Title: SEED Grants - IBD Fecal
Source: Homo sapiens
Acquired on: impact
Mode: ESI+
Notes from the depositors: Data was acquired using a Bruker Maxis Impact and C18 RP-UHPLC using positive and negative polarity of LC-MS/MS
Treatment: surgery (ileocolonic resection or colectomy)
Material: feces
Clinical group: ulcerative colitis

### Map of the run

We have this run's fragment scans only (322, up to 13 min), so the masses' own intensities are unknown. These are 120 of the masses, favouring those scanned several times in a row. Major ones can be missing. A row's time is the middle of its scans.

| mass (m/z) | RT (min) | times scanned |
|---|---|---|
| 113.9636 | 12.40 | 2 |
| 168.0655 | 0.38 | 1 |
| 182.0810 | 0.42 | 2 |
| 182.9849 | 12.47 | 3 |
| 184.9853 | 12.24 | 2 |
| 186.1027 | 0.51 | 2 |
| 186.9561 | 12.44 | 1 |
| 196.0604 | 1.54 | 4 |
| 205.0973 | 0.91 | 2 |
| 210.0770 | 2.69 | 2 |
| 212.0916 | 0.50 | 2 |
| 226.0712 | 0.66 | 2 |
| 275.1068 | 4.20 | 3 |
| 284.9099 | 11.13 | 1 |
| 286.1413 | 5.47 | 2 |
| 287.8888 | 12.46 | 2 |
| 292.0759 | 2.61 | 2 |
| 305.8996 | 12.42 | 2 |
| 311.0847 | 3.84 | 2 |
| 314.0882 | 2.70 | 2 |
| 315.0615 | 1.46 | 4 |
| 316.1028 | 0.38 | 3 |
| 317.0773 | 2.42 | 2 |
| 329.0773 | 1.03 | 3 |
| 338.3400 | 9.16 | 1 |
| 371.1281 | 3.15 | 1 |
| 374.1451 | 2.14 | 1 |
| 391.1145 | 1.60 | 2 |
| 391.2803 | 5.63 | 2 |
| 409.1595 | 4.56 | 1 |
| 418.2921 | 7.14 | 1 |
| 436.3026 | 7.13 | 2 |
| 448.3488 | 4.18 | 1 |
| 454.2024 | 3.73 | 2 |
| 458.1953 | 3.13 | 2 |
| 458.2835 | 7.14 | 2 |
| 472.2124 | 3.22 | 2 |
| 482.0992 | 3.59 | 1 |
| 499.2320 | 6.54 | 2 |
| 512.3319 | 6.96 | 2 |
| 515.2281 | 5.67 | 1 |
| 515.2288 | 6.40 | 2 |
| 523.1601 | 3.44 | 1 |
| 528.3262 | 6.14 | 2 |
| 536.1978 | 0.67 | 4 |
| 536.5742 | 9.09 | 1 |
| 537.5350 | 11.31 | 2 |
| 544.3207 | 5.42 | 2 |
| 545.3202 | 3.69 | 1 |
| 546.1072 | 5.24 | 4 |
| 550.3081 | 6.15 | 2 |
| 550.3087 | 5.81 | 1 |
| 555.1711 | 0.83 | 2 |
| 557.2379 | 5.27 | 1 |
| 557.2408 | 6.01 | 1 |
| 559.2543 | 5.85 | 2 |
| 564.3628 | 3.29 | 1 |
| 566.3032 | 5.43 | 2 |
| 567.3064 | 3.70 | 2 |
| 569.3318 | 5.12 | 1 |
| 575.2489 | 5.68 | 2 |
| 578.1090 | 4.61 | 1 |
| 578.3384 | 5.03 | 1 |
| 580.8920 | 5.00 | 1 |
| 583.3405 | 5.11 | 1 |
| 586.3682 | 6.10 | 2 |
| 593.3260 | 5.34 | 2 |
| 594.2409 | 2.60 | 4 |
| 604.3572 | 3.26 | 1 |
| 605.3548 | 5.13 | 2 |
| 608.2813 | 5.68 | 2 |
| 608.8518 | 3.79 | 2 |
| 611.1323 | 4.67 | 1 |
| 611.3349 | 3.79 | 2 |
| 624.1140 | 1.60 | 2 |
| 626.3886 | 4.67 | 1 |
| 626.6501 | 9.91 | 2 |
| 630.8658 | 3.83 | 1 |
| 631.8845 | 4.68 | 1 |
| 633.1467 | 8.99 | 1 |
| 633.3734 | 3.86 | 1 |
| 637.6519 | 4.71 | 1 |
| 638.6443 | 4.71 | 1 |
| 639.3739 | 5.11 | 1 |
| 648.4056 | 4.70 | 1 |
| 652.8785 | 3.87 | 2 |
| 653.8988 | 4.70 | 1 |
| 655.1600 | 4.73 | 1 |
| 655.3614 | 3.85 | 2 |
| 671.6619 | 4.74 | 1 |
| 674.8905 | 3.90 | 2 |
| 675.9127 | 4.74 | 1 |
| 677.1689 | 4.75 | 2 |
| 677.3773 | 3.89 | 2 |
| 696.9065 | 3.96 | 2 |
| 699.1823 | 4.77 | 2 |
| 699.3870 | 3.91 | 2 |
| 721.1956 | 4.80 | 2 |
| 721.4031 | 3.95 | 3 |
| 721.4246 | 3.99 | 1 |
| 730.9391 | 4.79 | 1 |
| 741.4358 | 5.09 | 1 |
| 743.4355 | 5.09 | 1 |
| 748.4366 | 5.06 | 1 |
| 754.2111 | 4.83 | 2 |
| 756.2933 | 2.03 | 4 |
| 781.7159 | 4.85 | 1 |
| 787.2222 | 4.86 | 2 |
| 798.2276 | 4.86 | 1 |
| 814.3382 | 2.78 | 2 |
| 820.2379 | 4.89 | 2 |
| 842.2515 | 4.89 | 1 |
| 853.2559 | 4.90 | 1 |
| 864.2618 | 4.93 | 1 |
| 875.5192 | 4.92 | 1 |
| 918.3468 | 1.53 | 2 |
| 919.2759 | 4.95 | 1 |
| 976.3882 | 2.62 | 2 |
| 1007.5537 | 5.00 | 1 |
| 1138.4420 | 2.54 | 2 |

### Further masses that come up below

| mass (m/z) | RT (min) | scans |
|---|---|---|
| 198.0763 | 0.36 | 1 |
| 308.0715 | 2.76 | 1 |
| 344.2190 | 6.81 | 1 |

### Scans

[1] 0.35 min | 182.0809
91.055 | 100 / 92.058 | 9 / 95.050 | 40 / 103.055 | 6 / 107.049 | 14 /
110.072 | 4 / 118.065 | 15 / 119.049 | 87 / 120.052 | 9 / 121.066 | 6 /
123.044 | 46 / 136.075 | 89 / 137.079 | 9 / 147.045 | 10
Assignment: [M+H]+ of Tyrosine (C9H11NO3); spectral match. NC(Cc1ccc(O)cc1)C(=O)O Could also be 3-Hydroxyphenylalanine (NC(Cc1cccc(O)c1)C(=O)O).

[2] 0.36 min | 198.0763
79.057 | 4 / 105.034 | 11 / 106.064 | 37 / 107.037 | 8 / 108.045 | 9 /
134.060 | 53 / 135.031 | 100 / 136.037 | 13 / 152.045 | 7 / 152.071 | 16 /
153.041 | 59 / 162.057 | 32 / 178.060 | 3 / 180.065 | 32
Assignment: Neutral losses: H2O to 180.065, CH2O2 to 152.071, CH2O2 + H2O to 134.060. [M+H]+ of C9H11NO4; best candidate, uncertain: 2-hydroxy-5-(2-hydroxyethylamino)benzoic acid, O=C(O)c1cc(NCCO)ccc1O.
Ranked candidates for C9H11NO4 [M+H]+: 2-hydroxy-5-(2-hydroxyethylamino)benzoic acid, O=C(O)c1cc(NCCO)ccc1O (0.67) | something else (0.33)

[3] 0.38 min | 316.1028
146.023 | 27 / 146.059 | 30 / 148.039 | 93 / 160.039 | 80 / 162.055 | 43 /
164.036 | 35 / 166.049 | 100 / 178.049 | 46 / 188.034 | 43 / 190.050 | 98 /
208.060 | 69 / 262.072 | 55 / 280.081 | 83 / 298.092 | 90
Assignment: C13H18NO8+; most likely C13H17NO8 as [M+H]+. No structure assigned.
Ranked candidates for C13H17NO8 [M+H]+: O=C(O)c1cccc(O)c1NCC(=O)C(O)C(O)C(O)CO (in silico) (0.11) | O=C(O)c1cccc(O)c1NCC1(O)OC(CO)C(O)C1O (in silico) (0.04) | something else (0.85)

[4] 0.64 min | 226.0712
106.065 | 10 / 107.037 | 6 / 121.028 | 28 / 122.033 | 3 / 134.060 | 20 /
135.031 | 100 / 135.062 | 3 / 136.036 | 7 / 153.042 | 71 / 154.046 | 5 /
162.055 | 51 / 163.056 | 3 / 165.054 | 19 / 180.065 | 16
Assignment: C10H12NO5+; most likely C10H11NO5 as [M+H]+. No structure assigned. Likely class: Carboxylic acids and derivatives.
Ranked candidates for C10H11NO5 [M+H]+: CC(Nc1c(O)cccc1C(=O)O)C(=O)O (0.18) | CC(Nc1cc(C(=O)O)ccc1O)C(=O)O (0.08) | 5-[[(1S)-1-carboxyethyl]amino]-2-hydroxybenzoic acid, CC(Nc1ccc(O)c(C(=O)O)c1)C(=O)O (0.05) | something else (0.69)

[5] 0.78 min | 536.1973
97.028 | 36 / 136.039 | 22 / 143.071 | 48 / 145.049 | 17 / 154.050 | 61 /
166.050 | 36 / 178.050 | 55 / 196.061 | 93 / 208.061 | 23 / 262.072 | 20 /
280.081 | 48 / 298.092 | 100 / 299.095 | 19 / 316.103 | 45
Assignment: C22H34NO14+; most likely C22H33NO14 as [M+H]+. No structure assigned.

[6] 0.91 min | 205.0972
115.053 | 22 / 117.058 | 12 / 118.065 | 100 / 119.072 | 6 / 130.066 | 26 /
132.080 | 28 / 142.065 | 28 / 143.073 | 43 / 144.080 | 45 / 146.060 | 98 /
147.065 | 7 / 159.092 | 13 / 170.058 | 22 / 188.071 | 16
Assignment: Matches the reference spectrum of Tryptophan. Formula C11H12N2O2, ion [M+H]+, structure NC(Cc1c[nH]c2ccccc12)C(=O)O.

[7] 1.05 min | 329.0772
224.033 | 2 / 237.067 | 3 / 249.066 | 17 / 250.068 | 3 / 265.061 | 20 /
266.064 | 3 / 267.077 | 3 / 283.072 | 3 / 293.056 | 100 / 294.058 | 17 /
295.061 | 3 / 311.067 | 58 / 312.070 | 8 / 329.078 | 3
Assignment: C16H13N2O6+; most likely C16H12N2O6 as [M+H]+. No structure assigned.
Ranked candidates for C16H12N2O6 [M+H]+: Actinocin, Cc1c2oc3c(C)ccc(C(=O)O)c3nc-2c(C(=O)O)c(N)c1=O (0.11) | something else (0.89)

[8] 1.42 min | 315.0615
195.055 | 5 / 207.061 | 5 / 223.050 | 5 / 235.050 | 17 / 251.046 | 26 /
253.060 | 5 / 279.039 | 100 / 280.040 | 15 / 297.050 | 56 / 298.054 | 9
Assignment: C15H11N2O6+; most likely C15H10N2O6 as [M+H]+. No structure assigned.

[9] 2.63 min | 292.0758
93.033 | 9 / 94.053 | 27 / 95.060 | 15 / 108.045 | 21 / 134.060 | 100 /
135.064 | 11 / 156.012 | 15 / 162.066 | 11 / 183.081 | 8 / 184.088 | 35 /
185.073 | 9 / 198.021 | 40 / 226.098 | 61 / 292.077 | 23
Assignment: Likely CC(=O)Nc1ccc(S(=O)(=O)Nc2ccccn2)cc1 (C13H13N3O3S, [M+H]+).
Ranked candidates for C13H13N3O3S [M+H]+: CC(=O)Nc1ccc(S(=O)(=O)Nc2ccccn2)cc1 (0.81) | something else (0.19)

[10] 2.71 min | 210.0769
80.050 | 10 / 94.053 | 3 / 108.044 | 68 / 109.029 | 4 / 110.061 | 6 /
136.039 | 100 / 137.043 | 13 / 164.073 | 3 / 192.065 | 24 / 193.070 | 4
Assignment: Neutral losses: H2O to 192.065. Likely 2-hydroxy-5-(propanoylamino)benzoic acid, CCC(=O)Nc1ccc(O)c(C(=O)O)c1 (C10H11NO4, [M+H]+). Likely class: Benzene and substituted derivatives.
Ranked candidates for C10H11NO4 [M+H]+: 2-hydroxy-5-(propanoylamino)benzoic acid, CCC(=O)Nc1ccc(O)c(C(=O)O)c1 (0.79) | something else (0.21)

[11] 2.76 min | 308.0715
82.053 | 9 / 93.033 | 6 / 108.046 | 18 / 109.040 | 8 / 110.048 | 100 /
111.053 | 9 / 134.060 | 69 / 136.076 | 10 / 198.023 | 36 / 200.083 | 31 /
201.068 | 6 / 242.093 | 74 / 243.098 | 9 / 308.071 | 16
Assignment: [M+H]+ of C13H13N3O4S; best candidate, uncertain: N-[4-[(3-hydroxy-2-pyridinyl)sulfamoyl]phenyl]acetamide, CC(=O)Nc1ccc(S(=O)(=O)Nc2ncccc2O)cc1. Likely class: Benzene and substituted derivatives.
Ranked candidates for C13H13N3O4S [M+H]+: N-[4-[(3-hydroxy-2-pyridinyl)sulfamoyl]phenyl]acetamide, CC(=O)Nc1ccc(S(=O)(=O)Nc2ncccc2O)cc1 (0.64) | N-[4-[(5-hydroxy-2-pyridinyl)sulfamoyl]phenyl]acetamide, CC(=O)Nc1ccc(S(=O)(=O)Nc2ccc(O)cn2)cc1 (0.08) | something else (0.28)

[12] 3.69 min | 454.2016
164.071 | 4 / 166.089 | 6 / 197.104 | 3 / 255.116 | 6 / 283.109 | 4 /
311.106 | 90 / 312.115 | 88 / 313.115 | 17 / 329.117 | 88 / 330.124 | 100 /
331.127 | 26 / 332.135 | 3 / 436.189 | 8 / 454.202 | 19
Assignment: Level 4: C22H24FN7O3 | [M+H]+.

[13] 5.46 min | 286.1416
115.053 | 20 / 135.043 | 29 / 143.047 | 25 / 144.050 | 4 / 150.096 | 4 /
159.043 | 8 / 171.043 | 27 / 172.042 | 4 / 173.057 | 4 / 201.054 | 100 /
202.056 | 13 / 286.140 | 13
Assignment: Putatively Piperine (C17H19NO3, [M+H]+): O=C(C=CC=Cc1ccc2c(c1)OCO2)N1CCCCC1

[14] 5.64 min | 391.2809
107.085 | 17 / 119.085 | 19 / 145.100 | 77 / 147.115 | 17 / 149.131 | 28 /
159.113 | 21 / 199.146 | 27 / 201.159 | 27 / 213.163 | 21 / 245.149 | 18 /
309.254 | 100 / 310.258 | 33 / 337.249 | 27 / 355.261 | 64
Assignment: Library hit: 12-Ketolithocholic acid; C24H38O4; [M+H]+; C1(C(C)CCC(=O)O)CCC2C3CCC4CC(O)CCC4(C)C3CC(=O)C12C.

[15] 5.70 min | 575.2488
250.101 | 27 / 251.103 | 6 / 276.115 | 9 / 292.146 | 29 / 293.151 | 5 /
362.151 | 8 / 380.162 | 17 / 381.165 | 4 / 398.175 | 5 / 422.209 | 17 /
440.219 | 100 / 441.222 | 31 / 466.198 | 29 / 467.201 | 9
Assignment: para-Hydroxyatorvastatin, CC(C)c1c(C(=O)Nc2ccc(O)cc2)c(-c2ccccc2)c(-c2ccc(F)cc2)n1CCC(O)CC(O)CC(=O)O or a close isomer (C33H35FN2O6, [M+H]+).
Ranked candidates for C33H35FN2O6 [M+H]+: para-Hydroxyatorvastatin, CC(C)c1c(C(=O)Nc2ccc(O)cc2)c(-c2ccccc2)c(-c2ccc(F)cc2)n1CCC(O)CC(O)CC(=O)O (0.42) | ortho-Hydroxyatorvastatin, CC(C)c1c(C(=O)Nc2ccccc2O)c(-c2ccccc2)c(-c2ccc(F)cc2)n1CCC(O)CC(O)CC(=O)O (0.12) | something else (0.46)

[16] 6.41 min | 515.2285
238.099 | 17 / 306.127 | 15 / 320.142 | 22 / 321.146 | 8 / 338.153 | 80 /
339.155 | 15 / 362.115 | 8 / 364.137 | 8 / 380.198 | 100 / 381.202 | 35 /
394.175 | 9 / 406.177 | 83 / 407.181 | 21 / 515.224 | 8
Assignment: C31H32FN2O4+; most likely C31H31FN2O4 as [M+H]+. No structure assigned.
Ranked candidates for C31H31FN2O4 [M+H]+: CC(C)c1c(C(=O)Nc2ccc(O)cc2)c(-c2ccccc2)c(-c2ccc(F)cc2)n1CCCCC(=O)O (in silico) (0.16) | something else (0.84)

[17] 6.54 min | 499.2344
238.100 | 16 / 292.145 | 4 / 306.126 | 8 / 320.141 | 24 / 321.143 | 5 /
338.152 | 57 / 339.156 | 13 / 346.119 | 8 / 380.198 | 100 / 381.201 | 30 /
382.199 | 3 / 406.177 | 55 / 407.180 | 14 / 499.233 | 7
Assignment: Likely CC(C)c1c(C(=O)Nc2ccccc2)c(-c2ccccc2)c(-c2ccc(F)cc2)n1CCCCC(=O)O (C31H31FN2O3, [M+H]+).
Ranked candidates for C31H31FN2O3 [M+H]+: CC(C)c1c(C(=O)Nc2ccccc2)c(-c2ccccc2)c(-c2ccc(F)cc2)n1CCCCC(=O)O (0.74) | something else (0.26)

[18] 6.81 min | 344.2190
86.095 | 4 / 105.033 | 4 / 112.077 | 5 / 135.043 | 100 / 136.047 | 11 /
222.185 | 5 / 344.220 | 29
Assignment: C21H29NO3, seen as [M+H]+. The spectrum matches Piperolein B, C1Oc2ccc(C=CCCCCCCC(=O)N3CCCCC3)cc2O1 (MSI level 2).

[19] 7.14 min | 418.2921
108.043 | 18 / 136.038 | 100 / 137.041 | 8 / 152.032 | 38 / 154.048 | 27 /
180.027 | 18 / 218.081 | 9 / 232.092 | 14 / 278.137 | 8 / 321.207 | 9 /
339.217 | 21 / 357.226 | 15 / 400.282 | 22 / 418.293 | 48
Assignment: Neutral losses: H2O to 400.282. Tentatively the lipid FA 18:1 amide of 5-aminosalicylic acid (C25H39NO4, [M+H]+).

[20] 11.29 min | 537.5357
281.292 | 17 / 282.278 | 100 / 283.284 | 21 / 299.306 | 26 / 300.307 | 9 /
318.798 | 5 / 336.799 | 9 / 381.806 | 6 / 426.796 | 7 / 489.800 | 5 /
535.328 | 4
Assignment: [M+H]+ of C34H68N2O2; a weak lead is N-[2-(hexadecanoylamino)ethyl]hexadecanamide, CCCCCCCCCCCCCCCC(=O)NCCNC(=O)CCCCCCCCCCCCCCC or something close to it. This scan alone may not settle the call.

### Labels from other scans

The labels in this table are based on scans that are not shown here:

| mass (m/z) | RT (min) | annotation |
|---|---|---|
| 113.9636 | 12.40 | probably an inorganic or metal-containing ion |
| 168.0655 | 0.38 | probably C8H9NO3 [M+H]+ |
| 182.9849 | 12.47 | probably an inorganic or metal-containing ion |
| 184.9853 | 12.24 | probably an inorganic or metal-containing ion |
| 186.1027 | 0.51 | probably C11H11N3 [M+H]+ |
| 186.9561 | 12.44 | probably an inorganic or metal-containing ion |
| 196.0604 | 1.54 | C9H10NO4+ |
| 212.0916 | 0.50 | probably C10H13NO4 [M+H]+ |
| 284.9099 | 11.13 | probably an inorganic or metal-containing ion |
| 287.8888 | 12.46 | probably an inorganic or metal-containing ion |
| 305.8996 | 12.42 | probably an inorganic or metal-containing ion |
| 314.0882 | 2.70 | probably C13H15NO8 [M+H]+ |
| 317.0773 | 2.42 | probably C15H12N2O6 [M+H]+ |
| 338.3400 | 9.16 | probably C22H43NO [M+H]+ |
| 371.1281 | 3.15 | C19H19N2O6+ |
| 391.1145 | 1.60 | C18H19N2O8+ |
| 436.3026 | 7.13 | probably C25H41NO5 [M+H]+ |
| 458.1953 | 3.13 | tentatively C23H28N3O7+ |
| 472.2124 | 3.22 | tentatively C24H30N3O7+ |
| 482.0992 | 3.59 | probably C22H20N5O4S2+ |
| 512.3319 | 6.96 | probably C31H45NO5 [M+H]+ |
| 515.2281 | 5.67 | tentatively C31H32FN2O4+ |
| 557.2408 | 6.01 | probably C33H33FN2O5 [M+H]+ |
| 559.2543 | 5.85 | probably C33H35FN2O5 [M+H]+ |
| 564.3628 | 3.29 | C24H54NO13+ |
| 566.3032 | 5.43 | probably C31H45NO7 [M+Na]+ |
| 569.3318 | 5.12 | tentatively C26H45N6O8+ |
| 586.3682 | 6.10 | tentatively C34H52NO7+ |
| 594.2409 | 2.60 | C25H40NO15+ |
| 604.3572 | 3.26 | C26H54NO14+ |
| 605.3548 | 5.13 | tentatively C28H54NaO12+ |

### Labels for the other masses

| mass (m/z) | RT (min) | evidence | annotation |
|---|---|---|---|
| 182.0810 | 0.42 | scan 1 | putatively Tyrosine or an isomer, C9H11NO3 [M+H]+ |
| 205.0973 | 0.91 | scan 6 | putatively Tryptophan, C11H12N2O2 [M+H]+ |
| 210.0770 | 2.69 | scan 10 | likely 2-hydroxy-5-(propanoylamino)benzoic acid, C10H11NO4 [M+H]+ |
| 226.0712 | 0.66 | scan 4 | probably C10H11NO5 [M+H]+ |
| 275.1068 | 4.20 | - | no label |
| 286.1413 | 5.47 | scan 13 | putatively Piperine, C17H19NO3 [M+H]+ |
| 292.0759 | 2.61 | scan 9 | likely CC(=O)Nc1ccc(S(=O)(=O)Nc2ccccn2)cc1, C13H13N3O3S [M+H]+ |
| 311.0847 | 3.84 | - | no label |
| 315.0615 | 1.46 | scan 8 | probably C15H10N2O6 [M+H]+ |
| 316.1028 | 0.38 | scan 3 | probably C13H17NO8 [M+H]+ |
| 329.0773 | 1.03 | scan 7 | probably C16H12N2O6 [M+H]+ |
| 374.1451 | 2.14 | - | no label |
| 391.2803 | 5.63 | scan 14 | putatively 12-Ketolithocholic acid, C24H38O4 [M+H]+ |
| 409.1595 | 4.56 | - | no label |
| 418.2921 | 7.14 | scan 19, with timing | tentatively FA 18:1 amide of 5-aminosalicylic acid, C25H39NO4 [M+H]+, though it may just be [M+H-H2O]+ of the molecule that gives 436.3026 (C25H41NO5) |
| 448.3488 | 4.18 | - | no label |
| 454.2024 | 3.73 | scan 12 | probably C22H24FN7O3 [M+H]+ |
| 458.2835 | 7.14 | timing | probably [M+Na]+ of the molecule that gives 436.3026 (C25H41NO5) |
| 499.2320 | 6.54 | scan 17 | likely CC(C)c1c(C(=O)Nc2ccccc2)c(-c2ccccc2)c(-c2ccc(F)cc2)n1CCCCC(=O)O, C31H31FN2O3 [M+H]+ |
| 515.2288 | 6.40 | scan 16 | probably C31H31FN2O4 [M+H]+ |
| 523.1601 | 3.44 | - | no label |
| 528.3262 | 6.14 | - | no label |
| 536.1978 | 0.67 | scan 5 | probably C22H33NO14 [M+H]+ |
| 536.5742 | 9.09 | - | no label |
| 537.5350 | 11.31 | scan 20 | tentatively N-[2-(hexadecanoylamino)ethyl]hexadecanamide or an isomer, C34H68N2O2 [M+H]+, usually a lab contaminant |
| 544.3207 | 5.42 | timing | probably [M+H]+ of the molecule that gives 566.3032 (C31H45NO7) |
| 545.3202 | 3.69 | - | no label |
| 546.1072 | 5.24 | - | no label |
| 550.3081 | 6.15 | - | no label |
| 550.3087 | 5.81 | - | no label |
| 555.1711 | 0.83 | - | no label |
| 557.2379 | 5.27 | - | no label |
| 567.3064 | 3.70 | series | likely a PEG-type polymer or detergent, in a series 44.026 Da apart in neutral mass |
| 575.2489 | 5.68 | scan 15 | para-Hydroxyatorvastatin or an isomer, C33H35FN2O6 [M+H]+ |
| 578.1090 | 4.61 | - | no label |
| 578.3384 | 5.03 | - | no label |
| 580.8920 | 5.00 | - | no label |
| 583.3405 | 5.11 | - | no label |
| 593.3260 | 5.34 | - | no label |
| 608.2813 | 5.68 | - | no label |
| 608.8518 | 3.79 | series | likely a PEG-type polymer or detergent, in a series 44.026 Da apart in neutral mass |
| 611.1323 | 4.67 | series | likely a PEG-type polymer or detergent, in a series 44.026 Da apart in neutral mass |
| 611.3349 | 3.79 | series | likely a PEG-type polymer or detergent, in a series 44.026 Da apart in neutral mass |
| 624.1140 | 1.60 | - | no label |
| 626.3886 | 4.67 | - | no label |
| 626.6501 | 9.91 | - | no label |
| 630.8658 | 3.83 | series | likely a PEG-type polymer or detergent, in a series 44.026 Da apart in neutral mass |
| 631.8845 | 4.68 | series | likely a PEG-type polymer or detergent, in a series 44.026 Da apart in neutral mass |
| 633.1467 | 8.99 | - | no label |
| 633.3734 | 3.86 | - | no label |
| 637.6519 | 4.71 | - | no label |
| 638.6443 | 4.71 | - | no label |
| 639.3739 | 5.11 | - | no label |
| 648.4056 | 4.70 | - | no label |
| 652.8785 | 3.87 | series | likely a PEG-type polymer or detergent, in a series 44.026 Da apart in neutral mass |
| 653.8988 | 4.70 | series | likely a PEG-type polymer or detergent, in a series 44.026 Da apart in neutral mass |
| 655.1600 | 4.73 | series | likely a PEG-type polymer or detergent, in a series 44.026 Da apart in neutral mass |
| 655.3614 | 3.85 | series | likely a PEG-type polymer or detergent, in a series 44.026 Da apart in neutral mass |
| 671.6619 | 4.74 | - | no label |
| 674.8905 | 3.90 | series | likely a PEG-type polymer or detergent, in a series 44.026 Da apart in neutral mass |
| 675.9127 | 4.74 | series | likely a PEG-type polymer or detergent, in a series 44.026 Da apart in neutral mass |
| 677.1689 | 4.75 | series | likely a PEG-type polymer or detergent, in a series 44.026 Da apart in neutral mass |
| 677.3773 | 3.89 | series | likely a PEG-type polymer or detergent, in a series 44.026 Da apart in neutral mass |
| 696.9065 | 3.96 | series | likely a PEG-type polymer or detergent, in a series 44.026 Da apart in neutral mass |
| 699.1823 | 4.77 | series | likely a PEG-type polymer or detergent, in a series 44.026 Da apart in neutral mass |
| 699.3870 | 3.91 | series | likely a PEG-type polymer or detergent, in a series 44.026 Da apart in neutral mass |
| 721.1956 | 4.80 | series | likely a PEG-type polymer or detergent, in a series 44.026 Da apart in neutral mass |
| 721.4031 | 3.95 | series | likely a PEG-type polymer or detergent, in a series 44.026 Da apart in neutral mass |
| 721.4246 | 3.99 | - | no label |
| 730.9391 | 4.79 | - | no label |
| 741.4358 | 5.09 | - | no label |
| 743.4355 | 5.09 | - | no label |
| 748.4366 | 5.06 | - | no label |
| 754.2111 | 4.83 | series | likely a PEG-type polymer or detergent, in a series 44.026 Da apart in neutral mass |
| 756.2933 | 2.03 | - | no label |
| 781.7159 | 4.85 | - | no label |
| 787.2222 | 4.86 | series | likely a PEG-type polymer or detergent, in a series 44.026 Da apart in neutral mass |
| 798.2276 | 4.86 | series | likely a PEG-type polymer or detergent, in a series 44.026 Da apart in neutral mass |
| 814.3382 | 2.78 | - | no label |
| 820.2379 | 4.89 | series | likely a PEG-type polymer or detergent, in a series 44.026 Da apart in neutral mass |
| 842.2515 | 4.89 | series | likely a PEG-type polymer or detergent, in a series 44.026 Da apart in neutral mass |
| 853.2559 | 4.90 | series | likely a PEG-type polymer or detergent, in a series 44.026 Da apart in neutral mass |
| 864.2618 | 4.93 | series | likely a PEG-type polymer or detergent, in a series 44.026 Da apart in neutral mass |
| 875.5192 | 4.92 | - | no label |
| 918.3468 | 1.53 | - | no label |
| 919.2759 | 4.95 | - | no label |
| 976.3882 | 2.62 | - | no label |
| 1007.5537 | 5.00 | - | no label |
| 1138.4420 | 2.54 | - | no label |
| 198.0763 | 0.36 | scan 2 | tentatively 2-hydroxy-5-(2-hydroxyethylamino)benzoic acid, C9H11NO4 [M+H]+ |
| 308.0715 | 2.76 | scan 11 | tentatively N-[4-[(3-hydroxy-2-pyridinyl)sulfamoyl]phenyl]acetamide, C13H13N3O4S [M+H]+ |
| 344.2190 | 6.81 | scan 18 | putatively Piperolein B, C21H29NO3 [M+H]+ |

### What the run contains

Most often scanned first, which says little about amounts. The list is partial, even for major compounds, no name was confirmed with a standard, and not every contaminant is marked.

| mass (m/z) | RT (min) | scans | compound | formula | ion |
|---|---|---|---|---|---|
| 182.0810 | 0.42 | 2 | putatively Tyrosine or an isomer | C9H11NO3 | [M+H]+ |
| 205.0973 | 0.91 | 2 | putatively Tryptophan | C11H12N2O2 | [M+H]+ |
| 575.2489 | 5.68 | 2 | para-Hydroxyatorvastatin or an isomer | C33H35FN2O6 | [M+H]+ |
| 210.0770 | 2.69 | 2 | likely 2-hydroxy-5-(propanoylamino)benzoic acid | C10H11NO4 | [M+H]+ |
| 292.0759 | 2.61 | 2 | likely CC(=O)Nc1ccc(S(=O)(=O)Nc2ccccn2)cc1 | C13H13N3O3S | [M+H]+ |
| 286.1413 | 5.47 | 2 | putatively Piperine | C17H19NO3 | [M+H]+ |
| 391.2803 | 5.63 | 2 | putatively 12-Ketolithocholic acid | C24H38O4 | [M+H]+ |
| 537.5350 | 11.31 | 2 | tentatively N-[2-(hexadecanoylamino)ethyl]hexadecanamide or an isomer, usually a lab contaminant | C34H68N2O2 | [M+H]+ |
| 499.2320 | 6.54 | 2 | likely CC(C)c1c(C(=O)Nc2ccccc2)c(-c2ccccc2)c(-c2ccc(F)cc2)n1CCCCC(=O)O | C31H31FN2O3 | [M+H]+ |
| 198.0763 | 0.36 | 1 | tentatively 2-hydroxy-5-(2-hydroxyethylamino)benzoic acid | C9H11NO4 | [M+H]+ |
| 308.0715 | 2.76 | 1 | tentatively N-[4-[(3-hydroxy-2-pyridinyl)sulfamoyl]phenyl]acetamide | C13H13N3O4S | [M+H]+ |
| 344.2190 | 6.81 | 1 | putatively Piperolein B | C21H29NO3 | [M+H]+ |